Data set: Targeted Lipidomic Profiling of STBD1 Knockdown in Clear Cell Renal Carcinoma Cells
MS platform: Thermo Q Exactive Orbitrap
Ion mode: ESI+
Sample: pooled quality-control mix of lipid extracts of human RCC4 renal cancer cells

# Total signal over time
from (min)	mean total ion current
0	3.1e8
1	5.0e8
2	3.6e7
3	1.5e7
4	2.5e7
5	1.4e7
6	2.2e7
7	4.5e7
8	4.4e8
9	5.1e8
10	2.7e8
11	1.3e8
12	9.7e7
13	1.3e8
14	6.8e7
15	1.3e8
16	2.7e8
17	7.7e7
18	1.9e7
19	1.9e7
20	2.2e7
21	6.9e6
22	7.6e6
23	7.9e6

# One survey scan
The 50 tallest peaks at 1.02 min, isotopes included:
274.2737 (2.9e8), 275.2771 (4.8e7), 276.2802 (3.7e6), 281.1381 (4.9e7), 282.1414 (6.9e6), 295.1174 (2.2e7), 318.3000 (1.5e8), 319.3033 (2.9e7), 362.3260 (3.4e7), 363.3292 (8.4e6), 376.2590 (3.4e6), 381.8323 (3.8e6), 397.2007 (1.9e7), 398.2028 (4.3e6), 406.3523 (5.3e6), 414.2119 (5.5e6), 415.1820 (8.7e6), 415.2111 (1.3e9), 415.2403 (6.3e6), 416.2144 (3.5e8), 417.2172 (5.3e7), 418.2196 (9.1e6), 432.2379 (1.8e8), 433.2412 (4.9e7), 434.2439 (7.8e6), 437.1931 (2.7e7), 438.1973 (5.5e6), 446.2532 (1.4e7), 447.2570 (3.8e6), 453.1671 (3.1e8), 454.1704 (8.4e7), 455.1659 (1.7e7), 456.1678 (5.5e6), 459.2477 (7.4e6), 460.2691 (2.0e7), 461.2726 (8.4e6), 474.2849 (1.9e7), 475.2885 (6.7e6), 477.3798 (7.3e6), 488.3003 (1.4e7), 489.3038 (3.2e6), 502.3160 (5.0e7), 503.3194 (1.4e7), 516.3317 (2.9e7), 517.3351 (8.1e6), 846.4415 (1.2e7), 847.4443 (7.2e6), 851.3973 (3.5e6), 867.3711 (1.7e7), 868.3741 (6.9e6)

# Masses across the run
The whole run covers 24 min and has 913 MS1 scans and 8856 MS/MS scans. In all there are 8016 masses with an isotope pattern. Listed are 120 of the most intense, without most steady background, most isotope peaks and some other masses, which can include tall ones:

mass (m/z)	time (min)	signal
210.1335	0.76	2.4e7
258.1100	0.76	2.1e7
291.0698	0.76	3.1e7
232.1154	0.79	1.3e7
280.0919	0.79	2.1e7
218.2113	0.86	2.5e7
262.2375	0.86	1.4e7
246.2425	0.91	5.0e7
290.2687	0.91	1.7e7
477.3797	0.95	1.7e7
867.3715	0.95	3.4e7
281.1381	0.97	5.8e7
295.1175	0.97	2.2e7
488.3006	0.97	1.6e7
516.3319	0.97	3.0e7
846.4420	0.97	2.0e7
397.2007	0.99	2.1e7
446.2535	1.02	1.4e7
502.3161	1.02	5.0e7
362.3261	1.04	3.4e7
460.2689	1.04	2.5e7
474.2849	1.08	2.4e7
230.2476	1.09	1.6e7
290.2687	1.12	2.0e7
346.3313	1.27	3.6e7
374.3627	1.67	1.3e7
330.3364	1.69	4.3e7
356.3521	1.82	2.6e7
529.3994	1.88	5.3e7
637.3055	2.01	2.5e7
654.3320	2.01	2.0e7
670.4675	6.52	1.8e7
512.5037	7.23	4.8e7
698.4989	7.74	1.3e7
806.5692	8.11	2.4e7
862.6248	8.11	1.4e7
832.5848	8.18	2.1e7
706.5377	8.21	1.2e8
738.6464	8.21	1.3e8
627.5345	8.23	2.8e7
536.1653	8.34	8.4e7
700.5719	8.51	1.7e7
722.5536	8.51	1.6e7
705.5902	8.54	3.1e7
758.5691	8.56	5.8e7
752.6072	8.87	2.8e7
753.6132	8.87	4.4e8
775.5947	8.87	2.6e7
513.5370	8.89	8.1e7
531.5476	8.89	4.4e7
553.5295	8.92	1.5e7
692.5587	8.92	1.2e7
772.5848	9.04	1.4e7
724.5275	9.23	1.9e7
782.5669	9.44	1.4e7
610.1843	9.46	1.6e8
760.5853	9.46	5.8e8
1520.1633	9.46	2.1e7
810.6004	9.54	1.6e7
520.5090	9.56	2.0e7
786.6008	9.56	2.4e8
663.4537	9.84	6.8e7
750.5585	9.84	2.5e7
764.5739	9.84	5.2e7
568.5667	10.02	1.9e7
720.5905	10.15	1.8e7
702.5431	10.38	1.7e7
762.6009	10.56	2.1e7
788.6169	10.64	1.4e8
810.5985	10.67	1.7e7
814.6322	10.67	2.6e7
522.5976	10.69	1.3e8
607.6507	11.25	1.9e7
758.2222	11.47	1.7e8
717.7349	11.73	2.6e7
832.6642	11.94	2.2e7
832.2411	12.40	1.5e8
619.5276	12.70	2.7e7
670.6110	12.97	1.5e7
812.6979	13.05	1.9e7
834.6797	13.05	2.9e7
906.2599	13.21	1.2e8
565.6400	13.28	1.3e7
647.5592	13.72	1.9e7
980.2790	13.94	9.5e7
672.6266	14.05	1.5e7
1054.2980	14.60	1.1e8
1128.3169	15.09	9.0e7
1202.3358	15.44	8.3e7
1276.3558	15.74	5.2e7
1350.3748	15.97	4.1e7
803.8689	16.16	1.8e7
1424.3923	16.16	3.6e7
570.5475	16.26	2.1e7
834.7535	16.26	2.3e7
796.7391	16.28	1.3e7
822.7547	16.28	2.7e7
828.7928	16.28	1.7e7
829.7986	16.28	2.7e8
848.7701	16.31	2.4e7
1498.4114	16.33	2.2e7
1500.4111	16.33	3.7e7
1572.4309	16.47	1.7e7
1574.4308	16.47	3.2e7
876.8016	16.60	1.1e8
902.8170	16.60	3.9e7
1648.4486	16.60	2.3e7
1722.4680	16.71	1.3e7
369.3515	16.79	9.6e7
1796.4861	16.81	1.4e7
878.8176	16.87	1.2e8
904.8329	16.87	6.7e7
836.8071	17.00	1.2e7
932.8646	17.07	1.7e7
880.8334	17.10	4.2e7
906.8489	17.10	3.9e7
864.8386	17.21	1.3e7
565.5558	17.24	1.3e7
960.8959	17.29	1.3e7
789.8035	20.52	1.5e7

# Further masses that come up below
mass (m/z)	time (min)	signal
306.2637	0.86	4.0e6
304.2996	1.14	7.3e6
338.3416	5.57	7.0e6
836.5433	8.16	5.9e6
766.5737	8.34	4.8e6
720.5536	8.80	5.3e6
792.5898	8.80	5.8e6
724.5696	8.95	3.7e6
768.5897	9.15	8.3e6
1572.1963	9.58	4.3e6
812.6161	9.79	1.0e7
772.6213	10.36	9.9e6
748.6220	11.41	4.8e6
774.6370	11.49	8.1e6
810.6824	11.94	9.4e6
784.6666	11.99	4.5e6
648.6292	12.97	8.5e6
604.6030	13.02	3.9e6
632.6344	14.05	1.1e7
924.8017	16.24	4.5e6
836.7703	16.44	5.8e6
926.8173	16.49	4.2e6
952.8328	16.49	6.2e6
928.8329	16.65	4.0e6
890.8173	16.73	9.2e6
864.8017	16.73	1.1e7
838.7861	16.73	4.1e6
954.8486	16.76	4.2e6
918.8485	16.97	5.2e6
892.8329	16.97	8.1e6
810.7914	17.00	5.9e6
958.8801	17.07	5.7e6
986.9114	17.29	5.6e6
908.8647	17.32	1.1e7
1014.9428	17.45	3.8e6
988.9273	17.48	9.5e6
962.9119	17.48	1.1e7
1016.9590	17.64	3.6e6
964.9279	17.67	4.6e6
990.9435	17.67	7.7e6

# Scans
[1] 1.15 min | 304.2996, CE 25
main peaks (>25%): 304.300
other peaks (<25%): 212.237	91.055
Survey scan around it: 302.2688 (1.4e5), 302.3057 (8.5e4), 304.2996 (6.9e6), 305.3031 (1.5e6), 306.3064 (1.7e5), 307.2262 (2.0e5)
Benzododecinium, CCCCCCCCCCCC[N+](C)(C)Cc1ccccc1 or a close isomer (C21H38N, [M]+). Estimated probability 0.97. Likely class: Benzene and substituted derivatives.
Peaks:
m/z 91.055 C7H7+
m/z 212.237 C14H30N+ loss of C7H8
m/z 304.300 precursor

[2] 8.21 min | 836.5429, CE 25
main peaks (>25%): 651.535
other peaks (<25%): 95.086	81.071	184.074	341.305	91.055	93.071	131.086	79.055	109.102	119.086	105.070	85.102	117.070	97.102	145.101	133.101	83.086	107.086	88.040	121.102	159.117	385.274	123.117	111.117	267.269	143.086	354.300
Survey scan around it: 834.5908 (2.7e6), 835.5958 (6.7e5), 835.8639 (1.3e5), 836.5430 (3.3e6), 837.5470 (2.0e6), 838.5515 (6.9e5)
Lipid: PS 40:6 (C46H78NO10P, [M+H]+).
Peaks:
m/z 79.055 C6H7+
m/z 81.071 C6H9+
m/z 83.086 C6H11+
m/z 85.102 C6H13+
m/z 91.055 C7H7+
m/z 93.071 C7H9+
m/z 95.086 C7H11+
m/z 97.102 C7H13+
m/z 105.070 C8H9+
m/z 109.102 C8H13+
m/z 117.070 C9H9+
m/z 119.086 C9H11+
m/z 131.086 C10H11+
m/z 133.101 C10H13+
m/z 145.101 C11H13+

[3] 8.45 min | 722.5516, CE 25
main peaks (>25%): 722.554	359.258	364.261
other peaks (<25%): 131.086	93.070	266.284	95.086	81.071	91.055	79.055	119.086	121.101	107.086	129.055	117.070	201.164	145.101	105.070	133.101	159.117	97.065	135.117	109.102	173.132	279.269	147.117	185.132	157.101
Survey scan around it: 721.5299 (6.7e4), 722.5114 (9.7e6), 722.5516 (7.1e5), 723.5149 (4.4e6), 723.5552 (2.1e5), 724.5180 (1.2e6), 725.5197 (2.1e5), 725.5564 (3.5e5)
A weak lead: HexCer 34:1;O2, C40H77NO8, [M+Na]+. This ion alone may not settle the call. Estimated probability 0.52. The spectrum may be mixed.
Peaks:
m/z 79.055 C6H7+
m/z 81.071 C6H9+
m/z 91.055 C7H7+
m/z 93.070 C7H9+
m/z 95.086 C7H11+
m/z 97.065 C6H9O+
m/z 105.070 C8H9+
m/z 107.086 C8H11+
m/z 109.102 C8H13+
m/z 117.070 C9H9+
m/z 119.086 C9H11+
m/z 121.101 C9H13+
m/z 129.055 C6H9O3+
m/z 131.086 C10H11+
m/z 133.101 C10H13+
m/z 135.117 C10H15+
m/z 145.101 C11H13+
m/z 147.117 C11H15+
m/z 157.101 C12H13+
m/z 159.117 C12H15+
m/z 173.132 C13H17+
m/z 185.132 C14H17+
m/z 201.164 C15H21+
m/z 279.269 C19H35O+
m/z 359.258 C21H36NaO3+
m/z 722.554 precursor

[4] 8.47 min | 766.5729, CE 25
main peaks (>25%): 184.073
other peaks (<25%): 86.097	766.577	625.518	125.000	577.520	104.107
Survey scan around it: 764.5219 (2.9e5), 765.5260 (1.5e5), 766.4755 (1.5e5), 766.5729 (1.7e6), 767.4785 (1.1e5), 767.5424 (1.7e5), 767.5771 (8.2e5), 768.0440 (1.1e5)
[M+H]+ of PC O-36:5, C44H80NO7P (rule-based lipid annotation).
Peaks:
m/z 86.097 C5H12N+
m/z 184.073 C5H15NO4P+
m/z 766.577 precursor

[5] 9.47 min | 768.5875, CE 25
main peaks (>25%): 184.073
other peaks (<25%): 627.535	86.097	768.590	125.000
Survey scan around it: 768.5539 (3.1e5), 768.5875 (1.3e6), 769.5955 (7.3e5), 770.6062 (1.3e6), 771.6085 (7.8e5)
Lipid PC O-36:4 (C44H82NO7P, [M+H]+); chains and positions are not fixed. Estimated probability 0.98.
Peaks:
m/z 86.097 C5H12N+
m/z 184.073 C5H15NO4P+
m/z 768.590 precursor

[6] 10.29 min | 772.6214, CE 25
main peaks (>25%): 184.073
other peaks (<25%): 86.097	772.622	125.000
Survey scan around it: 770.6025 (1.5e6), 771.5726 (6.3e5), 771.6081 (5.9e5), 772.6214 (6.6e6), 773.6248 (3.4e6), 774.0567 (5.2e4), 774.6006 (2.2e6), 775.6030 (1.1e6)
Lipid PC O-36:2 (C44H86NO7P, [M+H]+); chains and positions are not fixed. Estimated probability 0.97.
Peaks:
m/z 86.097 C5H12N+
m/z 184.073 C5H15NO4P+
m/z 772.622 precursor

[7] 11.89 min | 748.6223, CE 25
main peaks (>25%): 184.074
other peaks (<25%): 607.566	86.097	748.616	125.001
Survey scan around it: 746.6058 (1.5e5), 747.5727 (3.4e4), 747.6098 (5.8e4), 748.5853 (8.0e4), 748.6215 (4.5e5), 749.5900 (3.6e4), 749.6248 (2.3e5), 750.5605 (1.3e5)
Lipid PC O-34:0 (C42H86NO7P, [M+H]+); chains and positions are not fixed. Estimated probability 1.00.
Peaks:
m/z 86.097 C5H12N+
m/z 184.074 C5H15NO4P+
m/z 748.616 precursor

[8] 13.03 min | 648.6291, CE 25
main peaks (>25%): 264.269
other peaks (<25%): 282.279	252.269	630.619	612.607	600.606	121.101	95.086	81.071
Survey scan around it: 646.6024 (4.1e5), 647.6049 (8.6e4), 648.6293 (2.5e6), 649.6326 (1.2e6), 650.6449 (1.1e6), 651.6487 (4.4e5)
ceramide; Cer 18:1;O2/24:1; C42H81NO3; [M+H]+.
Peaks:
m/z 630.619 C42H80NO2+ loss of H2O

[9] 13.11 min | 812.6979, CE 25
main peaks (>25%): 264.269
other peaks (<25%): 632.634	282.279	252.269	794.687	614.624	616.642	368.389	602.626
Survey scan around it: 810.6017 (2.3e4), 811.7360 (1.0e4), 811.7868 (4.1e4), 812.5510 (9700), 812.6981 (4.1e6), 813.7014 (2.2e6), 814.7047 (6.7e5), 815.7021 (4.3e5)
Level 3: HexCer 18:1;O2/24:0 | C48H93NO8 | [M+H]+.

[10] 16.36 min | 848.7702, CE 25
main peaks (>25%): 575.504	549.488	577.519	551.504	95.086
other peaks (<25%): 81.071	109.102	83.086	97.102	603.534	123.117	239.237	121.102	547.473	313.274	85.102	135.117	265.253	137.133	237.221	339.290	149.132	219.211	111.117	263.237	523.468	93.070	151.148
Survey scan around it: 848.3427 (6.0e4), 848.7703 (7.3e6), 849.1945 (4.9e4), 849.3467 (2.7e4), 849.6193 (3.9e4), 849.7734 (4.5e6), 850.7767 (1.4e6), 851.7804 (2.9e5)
[M+NH4]+ of TG 50:2, C53H98O6 (rule-based lipid annotation).
Peaks:
m/z 81.071 C6H9+
m/z 83.086 C6H11+
m/z 85.102 C6H13+
m/z 95.086 C7H11+
m/z 97.102 C7H13+
m/z 109.102 C8H13+
m/z 111.117 C8H15+
m/z 121.102 C9H13+
m/z 123.117 C9H15+
m/z 135.117 C10H15+
m/z 137.133 C10H17+
m/z 149.132 C11H17+
m/z 547.473 C35H63O4+

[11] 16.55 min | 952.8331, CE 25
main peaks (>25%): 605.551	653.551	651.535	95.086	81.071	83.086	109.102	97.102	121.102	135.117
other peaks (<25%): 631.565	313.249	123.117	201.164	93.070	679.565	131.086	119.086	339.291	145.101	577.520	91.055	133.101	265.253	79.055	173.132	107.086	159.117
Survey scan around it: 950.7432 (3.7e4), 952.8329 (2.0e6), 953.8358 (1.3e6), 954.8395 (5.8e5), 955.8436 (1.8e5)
triacylglycerol; TG 58:6; C61H106O6; [M+NH4]+. Only the total of carbons and double bonds is known.
Peaks:
m/z 79.055 C6H7+
m/z 81.071 C6H9+
m/z 83.086 C6H11+
m/z 91.055 C7H7+
m/z 93.070 C7H9+
m/z 95.086 C7H11+
m/z 97.102 C7H13+
m/z 107.086 C8H11+
m/z 109.102 C8H13+
m/z 119.086 C9H11+
m/z 121.102 C9H13+
m/z 123.117 C9H15+
m/z 131.086 C10H11+
m/z 133.101 C10H13+
m/z 135.117 C10H15+
m/z 145.101 C11H13+
m/z 159.117 C12H15+
m/z 173.132 C13H17+
m/z 201.164 C15H21+
m/z 339.291 C21H39O3+
m/z 577.520 C37H69O4+

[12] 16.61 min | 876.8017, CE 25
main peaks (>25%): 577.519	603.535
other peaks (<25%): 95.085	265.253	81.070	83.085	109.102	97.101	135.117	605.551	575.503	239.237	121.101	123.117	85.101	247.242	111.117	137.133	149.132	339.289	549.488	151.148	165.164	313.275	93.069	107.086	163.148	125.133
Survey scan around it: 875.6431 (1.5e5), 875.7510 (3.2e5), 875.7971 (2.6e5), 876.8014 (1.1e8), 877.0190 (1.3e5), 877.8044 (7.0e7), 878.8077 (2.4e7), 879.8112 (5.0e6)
Lipid: TG 52:2 (C55H102O6, [M+NH4]+).
Peaks:
m/z 81.070 C6H9+
m/z 83.085 C6H11+
m/z 95.085 C7H11+
m/z 97.101 C7H13+
m/z 109.102 C8H13+
m/z 121.101 C9H13+
m/z 123.117 C9H15+
m/z 135.117 C10H15+

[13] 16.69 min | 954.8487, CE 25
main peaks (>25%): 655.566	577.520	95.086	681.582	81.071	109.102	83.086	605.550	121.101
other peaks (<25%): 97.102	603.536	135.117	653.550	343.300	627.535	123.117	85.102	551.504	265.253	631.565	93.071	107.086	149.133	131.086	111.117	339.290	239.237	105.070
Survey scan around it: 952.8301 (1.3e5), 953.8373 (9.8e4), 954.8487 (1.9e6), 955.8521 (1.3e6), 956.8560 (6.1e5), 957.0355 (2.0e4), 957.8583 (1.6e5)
Level 3: TG 58:5 | C61H108O6 | [M+NH4]+.
Peaks:
m/z 81.071 C6H9+
m/z 83.086 C6H11+
m/z 85.102 C6H13+
m/z 93.071 C7H9+
m/z 95.086 C7H11+
m/z 97.102 C7H13+
m/z 105.070 C8H9+
m/z 107.086 C8H11+
m/z 109.102 C8H13+
m/z 111.117 C8H15+
m/z 121.101 C9H13+
m/z 123.117 C9H15+
m/z 131.086 C10H11+
m/z 135.117 C10H15+
m/z 149.133 C11H17+
m/z 339.290 C21H39O3+
m/z 551.504 C35H67O4+
m/z 603.536 C39H71O4+

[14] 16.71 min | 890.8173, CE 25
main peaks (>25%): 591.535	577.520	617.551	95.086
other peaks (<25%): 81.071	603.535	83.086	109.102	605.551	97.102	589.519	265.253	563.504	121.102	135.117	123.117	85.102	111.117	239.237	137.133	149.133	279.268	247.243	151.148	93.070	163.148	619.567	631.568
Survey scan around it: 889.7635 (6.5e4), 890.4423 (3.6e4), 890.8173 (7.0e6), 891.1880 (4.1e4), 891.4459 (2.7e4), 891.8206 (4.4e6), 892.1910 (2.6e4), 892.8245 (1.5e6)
[M+NH4]+ of TG 53:2, C56H104O6 (rule-based lipid annotation).
Peaks:
m/z 81.071 C6H9+
m/z 83.086 C6H11+
m/z 85.102 C6H13+
m/z 95.086 C7H11+
m/z 97.102 C7H13+
m/z 109.102 C8H13+
m/z 111.117 C8H15+
m/z 121.102 C9H13+
m/z 123.117 C9H15+
m/z 135.117 C10H15+
m/z 137.133 C10H17+
m/z 149.133 C11H17+
m/z 239.237 C16H31O+
m/z 247.243 C18H31+

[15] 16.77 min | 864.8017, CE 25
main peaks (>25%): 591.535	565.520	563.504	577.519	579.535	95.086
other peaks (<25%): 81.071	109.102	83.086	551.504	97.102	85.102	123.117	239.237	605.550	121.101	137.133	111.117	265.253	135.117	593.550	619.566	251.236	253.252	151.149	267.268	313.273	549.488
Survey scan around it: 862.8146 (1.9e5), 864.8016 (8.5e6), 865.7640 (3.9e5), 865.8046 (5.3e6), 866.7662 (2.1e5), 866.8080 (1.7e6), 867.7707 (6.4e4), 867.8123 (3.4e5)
Lipid: TG 51:1 (C54H102O6, [M+NH4]+).
Peaks:
m/z 81.071 C6H9+
m/z 83.086 C6H11+
m/z 85.102 C6H13+
m/z 95.086 C7H11+
m/z 97.102 C7H13+
m/z 109.102 C8H13+
m/z 111.117 C8H15+
m/z 121.101 C9H13+
m/z 123.117 C9H15+
m/z 135.117 C10H15+
m/z 137.133 C10H17+
m/z 265.253 C18H33O+
m/z 565.520 C36H69O4+

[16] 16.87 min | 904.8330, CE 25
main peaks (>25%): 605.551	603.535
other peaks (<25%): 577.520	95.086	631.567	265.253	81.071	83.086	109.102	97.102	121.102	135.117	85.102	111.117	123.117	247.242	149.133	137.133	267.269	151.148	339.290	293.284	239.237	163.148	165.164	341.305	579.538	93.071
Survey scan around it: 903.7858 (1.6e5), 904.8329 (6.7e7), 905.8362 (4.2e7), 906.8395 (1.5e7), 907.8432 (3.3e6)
[M+NH4]+ of TG 54:2, C57H106O6 (rule-based lipid annotation).
Peaks:
m/z 81.071 C6H9+
m/z 83.086 C6H11+
m/z 85.102 C6H13+
m/z 95.086 C7H11+
m/z 97.102 C7H13+
m/z 109.102 C8H13+
m/z 111.117 C8H15+
m/z 121.102 C9H13+
m/z 123.117 C9H15+
m/z 135.117 C10H15+

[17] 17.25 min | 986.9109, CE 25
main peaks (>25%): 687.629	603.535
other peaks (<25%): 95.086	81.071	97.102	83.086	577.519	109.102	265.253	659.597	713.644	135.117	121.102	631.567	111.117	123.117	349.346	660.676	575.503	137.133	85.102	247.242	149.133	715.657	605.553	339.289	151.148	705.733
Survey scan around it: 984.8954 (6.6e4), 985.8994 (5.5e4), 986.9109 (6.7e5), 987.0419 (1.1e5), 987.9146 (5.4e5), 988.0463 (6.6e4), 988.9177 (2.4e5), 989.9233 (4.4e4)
Lipid: TG 60:3 (C63H116O6, [M+NH4]+).
Peaks:
m/z 81.071 C6H9+
m/z 83.086 C6H11+
m/z 85.102 C6H13+
m/z 95.086 C7H11+
m/z 97.102 C7H13+
m/z 109.102 C8H13+
m/z 111.117 C8H15+
m/z 121.102 C9H13+
m/z 123.117 C9H15+
m/z 135.117 C10H15+
m/z 137.133 C10H17+
m/z 149.133 C11H17+
m/z 631.567 C41H75O4+

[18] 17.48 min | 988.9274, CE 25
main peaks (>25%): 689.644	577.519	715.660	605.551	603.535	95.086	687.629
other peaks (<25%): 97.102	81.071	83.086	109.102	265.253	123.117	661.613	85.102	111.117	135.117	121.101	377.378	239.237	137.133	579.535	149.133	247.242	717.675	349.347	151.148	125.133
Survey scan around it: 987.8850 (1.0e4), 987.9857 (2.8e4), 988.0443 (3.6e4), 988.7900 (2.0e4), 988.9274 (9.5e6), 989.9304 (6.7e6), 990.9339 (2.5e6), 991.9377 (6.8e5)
Lipid: TG 60:2 (C63H118O6, [M+NH4]+). Only the total of carbons and double bonds is known.
Peaks:
m/z 81.071 C6H9+
m/z 83.086 C6H11+
m/z 85.102 C6H13+
m/z 95.086 C7H11+
m/z 97.102 C7H13+
m/z 109.102 C8H13+
m/z 111.117 C8H15+
m/z 121.101 C9H13+
m/z 123.117 C9H15+
m/z 135.117 C10H15+
m/z 137.133 C10H17+
m/z 149.133 C11H17+

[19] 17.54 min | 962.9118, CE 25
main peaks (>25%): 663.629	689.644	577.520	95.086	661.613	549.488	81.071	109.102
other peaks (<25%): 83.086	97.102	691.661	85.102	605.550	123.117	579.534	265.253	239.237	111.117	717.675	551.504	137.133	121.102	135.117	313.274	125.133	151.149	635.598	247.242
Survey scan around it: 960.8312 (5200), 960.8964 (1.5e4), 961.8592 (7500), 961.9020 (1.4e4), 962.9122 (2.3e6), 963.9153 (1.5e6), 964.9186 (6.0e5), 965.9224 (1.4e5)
Level 3: TG 58:1 | C61H116O6 | [M+NH4]+. Only the total of carbons and double bonds is known.
Peaks:
m/z 81.071 C6H9+
m/z 83.086 C6H11+
m/z 85.102 C6H13+
m/z 95.086 C7H11+
m/z 97.102 C7H13+
m/z 109.102 C8H13+
m/z 111.117 C8H15+
m/z 121.102 C9H13+
m/z 123.117 C9H15+
m/z 125.133 C9H17+
m/z 135.117 C10H15+
m/z 137.133 C10H17+
m/z 151.149 C11H19+
m/z 265.253 C18H33O+
m/z 549.488 C35H65O4+
m/z 551.504 C35H67O4+
m/z 691.661 C45H87O4+

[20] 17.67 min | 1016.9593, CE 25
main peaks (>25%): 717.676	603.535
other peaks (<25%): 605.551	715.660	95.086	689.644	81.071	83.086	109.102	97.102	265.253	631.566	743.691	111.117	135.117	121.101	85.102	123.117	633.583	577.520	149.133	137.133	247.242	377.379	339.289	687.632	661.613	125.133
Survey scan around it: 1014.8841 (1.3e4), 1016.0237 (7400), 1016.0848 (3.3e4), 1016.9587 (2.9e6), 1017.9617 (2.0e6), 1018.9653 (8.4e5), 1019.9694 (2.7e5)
Lipid: TG 62:2 (C65H122O6, [M+NH4]+). Sum composition; the individual chains are not resolved.
Peaks:
m/z 81.071 C6H9+
m/z 83.086 C6H11+
m/z 85.102 C6H13+
m/z 95.086 C7H11+
m/z 97.102 C7H13+
m/z 109.102 C8H13+
m/z 111.117 C8H15+
m/z 121.101 C9H13+
m/z 123.117 C9H15+
m/z 135.117 C10H15+
m/z 577.520 C37H69O4+
m/z 633.583 C41H77O4+

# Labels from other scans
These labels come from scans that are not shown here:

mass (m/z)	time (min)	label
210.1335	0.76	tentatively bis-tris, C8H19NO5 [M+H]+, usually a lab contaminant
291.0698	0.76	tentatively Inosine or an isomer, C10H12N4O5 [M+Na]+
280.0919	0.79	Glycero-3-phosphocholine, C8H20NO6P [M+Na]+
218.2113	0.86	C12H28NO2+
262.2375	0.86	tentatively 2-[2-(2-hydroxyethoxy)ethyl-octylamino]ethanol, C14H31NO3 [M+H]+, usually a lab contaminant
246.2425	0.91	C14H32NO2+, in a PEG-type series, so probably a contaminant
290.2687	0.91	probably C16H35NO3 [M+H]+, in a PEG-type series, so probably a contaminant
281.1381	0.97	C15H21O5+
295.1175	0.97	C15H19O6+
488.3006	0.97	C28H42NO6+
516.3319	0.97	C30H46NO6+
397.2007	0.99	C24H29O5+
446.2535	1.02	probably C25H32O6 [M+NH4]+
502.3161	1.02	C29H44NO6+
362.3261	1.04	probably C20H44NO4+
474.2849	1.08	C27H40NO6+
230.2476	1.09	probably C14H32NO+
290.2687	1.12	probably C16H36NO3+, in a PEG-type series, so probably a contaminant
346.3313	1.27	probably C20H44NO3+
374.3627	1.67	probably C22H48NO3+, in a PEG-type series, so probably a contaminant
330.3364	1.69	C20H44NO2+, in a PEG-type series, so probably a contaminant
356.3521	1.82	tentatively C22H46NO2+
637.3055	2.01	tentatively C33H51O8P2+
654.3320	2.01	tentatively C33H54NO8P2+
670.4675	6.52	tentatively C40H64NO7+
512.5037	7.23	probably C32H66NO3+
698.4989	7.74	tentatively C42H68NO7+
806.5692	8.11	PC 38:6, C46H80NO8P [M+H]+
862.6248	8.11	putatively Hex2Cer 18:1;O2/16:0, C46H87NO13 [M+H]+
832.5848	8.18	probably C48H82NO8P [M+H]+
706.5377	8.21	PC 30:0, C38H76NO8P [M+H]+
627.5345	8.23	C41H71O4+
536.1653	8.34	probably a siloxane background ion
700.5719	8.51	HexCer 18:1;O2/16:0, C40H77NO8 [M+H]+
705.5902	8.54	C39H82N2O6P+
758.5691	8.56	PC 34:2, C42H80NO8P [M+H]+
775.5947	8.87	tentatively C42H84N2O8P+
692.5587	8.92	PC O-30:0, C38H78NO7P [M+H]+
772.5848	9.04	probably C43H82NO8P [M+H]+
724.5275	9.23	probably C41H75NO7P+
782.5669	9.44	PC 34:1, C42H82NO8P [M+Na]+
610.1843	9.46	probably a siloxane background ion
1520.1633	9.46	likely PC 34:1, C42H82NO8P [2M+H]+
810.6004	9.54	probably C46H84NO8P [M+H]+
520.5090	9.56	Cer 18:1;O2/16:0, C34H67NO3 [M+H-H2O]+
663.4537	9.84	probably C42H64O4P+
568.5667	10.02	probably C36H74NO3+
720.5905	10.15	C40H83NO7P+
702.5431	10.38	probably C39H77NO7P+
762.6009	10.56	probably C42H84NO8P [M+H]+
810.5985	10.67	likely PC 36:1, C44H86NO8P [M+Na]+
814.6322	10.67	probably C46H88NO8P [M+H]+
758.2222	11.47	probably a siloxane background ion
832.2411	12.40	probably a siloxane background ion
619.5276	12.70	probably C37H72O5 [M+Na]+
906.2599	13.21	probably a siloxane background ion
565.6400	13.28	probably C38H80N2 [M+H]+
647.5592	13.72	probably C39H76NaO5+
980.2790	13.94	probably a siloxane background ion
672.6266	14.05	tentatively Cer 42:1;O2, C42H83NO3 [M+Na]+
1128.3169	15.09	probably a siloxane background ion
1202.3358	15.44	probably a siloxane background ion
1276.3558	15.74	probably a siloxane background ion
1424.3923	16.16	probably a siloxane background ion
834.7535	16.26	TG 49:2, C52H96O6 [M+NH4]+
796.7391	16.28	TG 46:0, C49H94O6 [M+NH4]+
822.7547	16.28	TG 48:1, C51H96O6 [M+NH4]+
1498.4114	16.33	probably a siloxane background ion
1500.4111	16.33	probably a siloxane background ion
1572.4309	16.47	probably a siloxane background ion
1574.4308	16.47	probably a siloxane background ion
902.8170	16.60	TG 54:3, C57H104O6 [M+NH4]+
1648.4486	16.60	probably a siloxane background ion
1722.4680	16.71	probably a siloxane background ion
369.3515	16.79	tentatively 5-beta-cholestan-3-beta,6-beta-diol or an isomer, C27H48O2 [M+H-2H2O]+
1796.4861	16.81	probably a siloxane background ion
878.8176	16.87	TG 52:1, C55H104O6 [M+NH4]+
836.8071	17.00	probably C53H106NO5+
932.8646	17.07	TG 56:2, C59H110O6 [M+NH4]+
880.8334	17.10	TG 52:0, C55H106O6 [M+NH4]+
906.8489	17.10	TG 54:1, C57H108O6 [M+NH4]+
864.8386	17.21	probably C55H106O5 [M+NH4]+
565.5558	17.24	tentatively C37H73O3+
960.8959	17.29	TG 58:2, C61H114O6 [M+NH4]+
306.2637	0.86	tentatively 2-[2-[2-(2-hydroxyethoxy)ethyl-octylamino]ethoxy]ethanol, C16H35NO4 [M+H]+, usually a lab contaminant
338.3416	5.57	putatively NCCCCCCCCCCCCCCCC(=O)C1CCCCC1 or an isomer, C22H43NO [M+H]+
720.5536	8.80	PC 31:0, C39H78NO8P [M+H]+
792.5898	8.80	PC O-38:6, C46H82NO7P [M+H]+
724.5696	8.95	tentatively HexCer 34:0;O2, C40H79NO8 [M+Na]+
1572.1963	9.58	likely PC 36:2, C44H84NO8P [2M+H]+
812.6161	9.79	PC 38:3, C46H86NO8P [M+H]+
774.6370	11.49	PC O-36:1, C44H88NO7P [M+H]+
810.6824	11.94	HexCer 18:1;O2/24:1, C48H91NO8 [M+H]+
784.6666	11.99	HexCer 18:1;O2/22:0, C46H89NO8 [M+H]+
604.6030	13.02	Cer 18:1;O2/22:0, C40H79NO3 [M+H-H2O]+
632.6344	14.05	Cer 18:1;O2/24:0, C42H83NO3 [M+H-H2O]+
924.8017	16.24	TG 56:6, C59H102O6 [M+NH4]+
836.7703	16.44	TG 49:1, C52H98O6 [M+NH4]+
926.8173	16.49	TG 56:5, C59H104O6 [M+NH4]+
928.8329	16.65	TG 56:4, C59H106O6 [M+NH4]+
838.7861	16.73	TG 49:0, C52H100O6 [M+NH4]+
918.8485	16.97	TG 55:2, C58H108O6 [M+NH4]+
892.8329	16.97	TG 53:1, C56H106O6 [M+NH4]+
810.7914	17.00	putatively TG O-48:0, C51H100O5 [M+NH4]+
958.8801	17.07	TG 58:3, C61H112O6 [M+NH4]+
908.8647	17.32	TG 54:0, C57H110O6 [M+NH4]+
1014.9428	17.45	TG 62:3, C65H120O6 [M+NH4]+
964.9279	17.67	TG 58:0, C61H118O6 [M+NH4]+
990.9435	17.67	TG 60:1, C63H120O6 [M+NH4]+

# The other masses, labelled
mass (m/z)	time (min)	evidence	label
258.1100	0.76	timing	probably [M+H]+ of the molecule that gives 280.0919 (Glycero-3-phosphocholine)
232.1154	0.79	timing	probably [M+Na]+ of the molecule that gives 210.1335 (tentatively bis-tris), usually a lab contaminant
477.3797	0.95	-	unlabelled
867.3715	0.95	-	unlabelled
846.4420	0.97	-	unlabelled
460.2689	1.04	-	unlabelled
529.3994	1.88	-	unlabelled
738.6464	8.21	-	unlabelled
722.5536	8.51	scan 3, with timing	probably [M+Na]+ of the molecule that gives 700.5719 (HexCer 18:1;O2/16:0)
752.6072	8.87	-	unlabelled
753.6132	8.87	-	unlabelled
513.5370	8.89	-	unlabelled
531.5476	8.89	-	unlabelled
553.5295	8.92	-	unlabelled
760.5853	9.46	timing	probably [M+H]+ of the molecule that gives 782.5669 (PC 34:1)
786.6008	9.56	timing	probably [M+H]+ of the molecule that gives 1572.1963 (likely PC 36:2)
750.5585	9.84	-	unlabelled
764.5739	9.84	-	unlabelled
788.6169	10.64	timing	probably [M+H]+ of the molecule that gives 810.5985 (likely PC 36:1)
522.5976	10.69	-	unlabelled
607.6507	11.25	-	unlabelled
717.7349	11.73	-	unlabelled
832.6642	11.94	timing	probably [M+Na]+ of the molecule that gives 810.6824 (HexCer 18:1;O2/24:1)
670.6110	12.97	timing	probably [M+Na]+ of the molecule that gives 648.6292 (Cer 18:1;O2/24:1)
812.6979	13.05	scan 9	HexCer 18:1;O2/24:0, C48H93NO8 [M+H]+
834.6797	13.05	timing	probably [M+Na]+ of the molecule that gives 812.6979 (HexCer 18:1;O2/24:0)
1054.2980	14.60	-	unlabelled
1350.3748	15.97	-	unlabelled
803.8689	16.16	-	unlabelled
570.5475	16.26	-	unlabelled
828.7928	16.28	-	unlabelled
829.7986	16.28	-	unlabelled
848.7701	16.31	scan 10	TG 50:2, C53H98O6 [M+NH4]+
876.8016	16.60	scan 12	TG 52:2, C55H102O6 [M+NH4]+
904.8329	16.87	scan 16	TG 54:2, C57H106O6 [M+NH4]+
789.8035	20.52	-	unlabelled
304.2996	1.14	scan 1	Benzododecinium or an isomer, C21H38N [M]+, usually a lab contaminant
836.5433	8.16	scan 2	PS 40:6, C46H78NO10P [M+H]+
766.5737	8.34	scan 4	PC O-36:5, C44H80NO7P [M+H]+
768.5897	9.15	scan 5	PC O-36:4, C44H82NO7P [M+H]+
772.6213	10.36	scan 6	PC O-36:2, C44H86NO7P [M+H]+
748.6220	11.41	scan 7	PC O-34:0, C42H86NO7P [M+H]+
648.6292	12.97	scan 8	Cer 18:1;O2/24:1, C42H81NO3 [M+H]+
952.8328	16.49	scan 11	TG 58:6, C61H106O6 [M+NH4]+
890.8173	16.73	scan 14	TG 53:2, C56H104O6 [M+NH4]+
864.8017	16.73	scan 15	TG 51:1, C54H102O6 [M+NH4]+
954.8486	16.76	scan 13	TG 58:5, C61H108O6 [M+NH4]+
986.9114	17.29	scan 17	TG 60:3, C63H116O6 [M+NH4]+
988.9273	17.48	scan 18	TG 60:2, C63H118O6 [M+NH4]+
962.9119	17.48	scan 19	TG 58:1, C61H116O6 [M+NH4]+
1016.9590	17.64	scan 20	TG 62:2, C65H122O6 [M+NH4]+

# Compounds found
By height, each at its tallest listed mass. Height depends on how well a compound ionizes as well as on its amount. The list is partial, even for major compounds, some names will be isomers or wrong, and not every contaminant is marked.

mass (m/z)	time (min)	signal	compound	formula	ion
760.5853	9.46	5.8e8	PC 34:1	C42H82NO8P	probably [M+H]+
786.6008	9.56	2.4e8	likely PC 36:2	C44H84NO8P	probably [M+H]+
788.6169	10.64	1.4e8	likely PC 36:1	C44H86NO8P	probably [M+H]+
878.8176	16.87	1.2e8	TG 52:1	C55H104O6	[M+NH4]+
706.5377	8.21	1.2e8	PC 30:0	C38H76NO8P	[M+H]+
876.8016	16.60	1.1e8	TG 52:2	C55H102O6	[M+NH4]+
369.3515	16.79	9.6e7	tentatively 5-beta-cholestan-3-beta,6-beta-diol or an isomer	C27H48O2	[M+H-2H2O]+
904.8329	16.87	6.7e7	TG 54:2	C57H106O6	[M+NH4]+
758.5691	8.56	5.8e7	PC 34:2	C42H80NO8P	[M+H]+
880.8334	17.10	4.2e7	TG 52:0	C55H106O6	[M+NH4]+
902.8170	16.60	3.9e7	TG 54:3	C57H104O6	[M+NH4]+
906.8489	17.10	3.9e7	TG 54:1	C57H108O6	[M+NH4]+
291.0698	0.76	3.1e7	tentatively Inosine or an isomer	C10H12N4O5	[M+Na]+
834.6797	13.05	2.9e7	HexCer 18:1;O2/24:0	C48H93NO8	probably [M+Na]+
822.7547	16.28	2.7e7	TG 48:1	C51H96O6	[M+NH4]+
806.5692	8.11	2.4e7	PC 38:6	C46H80NO8P	[M+H]+
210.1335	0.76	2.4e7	tentatively bis-tris, usually a lab contaminant	C8H19NO5	[M+H]+
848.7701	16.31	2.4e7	TG 50:2	C53H98O6	[M+NH4]+
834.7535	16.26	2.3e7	TG 49:2	C52H96O6	[M+NH4]+
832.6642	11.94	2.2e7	HexCer 18:1;O2/24:1	C48H91NO8	probably [M+Na]+
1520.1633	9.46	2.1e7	likely PC 34:1	C42H82NO8P	[2M+H]+
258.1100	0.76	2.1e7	Glycero-3-phosphocholine	C8H20NO6P	probably [M+H]+
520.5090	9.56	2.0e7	Cer 18:1;O2/16:0	C34H67NO3	[M+H-H2O]+
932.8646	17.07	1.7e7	TG 56:2	C59H110O6	[M+NH4]+
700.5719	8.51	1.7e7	HexCer 18:1;O2/16:0	C40H77NO8	[M+H]+
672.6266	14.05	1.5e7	tentatively Cer 42:1;O2	C42H83NO3	[M+Na]+
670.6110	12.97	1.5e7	Cer 18:1;O2/24:1	C42H81NO3	probably [M+Na]+
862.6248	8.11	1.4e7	putatively Hex2Cer 18:1;O2/16:0	C46H87NO13	[M+H]+
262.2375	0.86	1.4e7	tentatively 2-[2-(2-hydroxyethoxy)ethyl-octylamino]ethanol, usually a lab contaminant	C14H31NO3	[M+H]+
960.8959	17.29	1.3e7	TG 58:2	C61H114O6	[M+NH4]+
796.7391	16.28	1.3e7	TG 46:0	C49H94O6	[M+NH4]+
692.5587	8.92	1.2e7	PC O-30:0	C38H78NO7P	[M+H]+
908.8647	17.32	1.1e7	TG 54:0	C57H110O6	[M+NH4]+
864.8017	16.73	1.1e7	TG 51:1	C54H102O6	[M+NH4]+
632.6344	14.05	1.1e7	Cer 18:1;O2/24:0	C42H83NO3	[M+H-H2O]+
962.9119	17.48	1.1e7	TG 58:1	C61H116O6	[M+NH4]+
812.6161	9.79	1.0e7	PC 38:3	C46H86NO8P	[M+H]+
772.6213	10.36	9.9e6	PC O-36:2	C44H86NO7P	[M+H]+
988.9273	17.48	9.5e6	TG 60:2	C63H118O6	[M+NH4]+
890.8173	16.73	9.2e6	TG 53:2	C56H104O6	[M+NH4]+
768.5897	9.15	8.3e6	PC O-36:4	C44H82NO7P	[M+H]+
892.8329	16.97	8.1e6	TG 53:1	C56H106O6	[M+NH4]+
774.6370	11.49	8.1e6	PC O-36:1	C44H88NO7P	[M+H]+
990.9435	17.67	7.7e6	TG 60:1	C63H120O6	[M+NH4]+
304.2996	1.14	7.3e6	Benzododecinium or an isomer, usually a lab contaminant	C21H38N	[M]+
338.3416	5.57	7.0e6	putatively NCCCCCCCCCCCCCCCC(=O)C1CCCCC1 or an isomer	C22H43NO	[M+H]+
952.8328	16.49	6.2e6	TG 58:6	C61H106O6	[M+NH4]+
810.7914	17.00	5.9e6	putatively TG O-48:0	C51H100O5	[M+NH4]+
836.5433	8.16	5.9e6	PS 40:6	C46H78NO10P	[M+H]+
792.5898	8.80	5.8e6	PC O-38:6	C46H82NO7P	[M+H]+
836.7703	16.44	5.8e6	TG 49:1	C52H98O6	[M+NH4]+
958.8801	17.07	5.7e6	TG 58:3	C61H112O6	[M+NH4]+
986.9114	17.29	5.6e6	TG 60:3	C63H116O6	[M+NH4]+
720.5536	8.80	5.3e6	PC 31:0	C39H78NO8P	[M+H]+
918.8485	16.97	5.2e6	TG 55:2	C58H108O6	[M+NH4]+
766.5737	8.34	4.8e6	PC O-36:5	C44H80NO7P	[M+H]+
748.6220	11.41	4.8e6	PC O-34:0	C42H86NO7P	[M+H]+
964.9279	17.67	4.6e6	TG 58:0	C61H118O6	[M+NH4]+
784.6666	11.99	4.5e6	HexCer 18:1;O2/22:0	C46H89NO8	[M+H]+
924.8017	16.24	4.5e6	TG 56:6	C59H102O6	[M+NH4]+
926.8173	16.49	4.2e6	TG 56:5	C59H104O6	[M+NH4]+
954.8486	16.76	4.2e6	TG 58:5	C61H108O6	[M+NH4]+
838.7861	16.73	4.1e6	TG 49:0	C52H100O6	[M+NH4]+
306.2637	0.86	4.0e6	tentatively 2-[2-[2-(2-hydroxyethoxy)ethyl-octylamino]ethoxy]ethanol, usually a lab contaminant	C16H35NO4	[M+H]+
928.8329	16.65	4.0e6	TG 56:4	C59H106O6	[M+NH4]+
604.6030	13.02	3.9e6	Cer 18:1;O2/22:0	C40H79NO3	[M+H-H2O]+
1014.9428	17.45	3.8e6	TG 62:3	C65H120O6	[M+NH4]+
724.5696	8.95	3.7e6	tentatively HexCer 34:0;O2	C40H79NO8	[M+Na]+
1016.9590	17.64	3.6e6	TG 62:2	C65H122O6	[M+NH4]+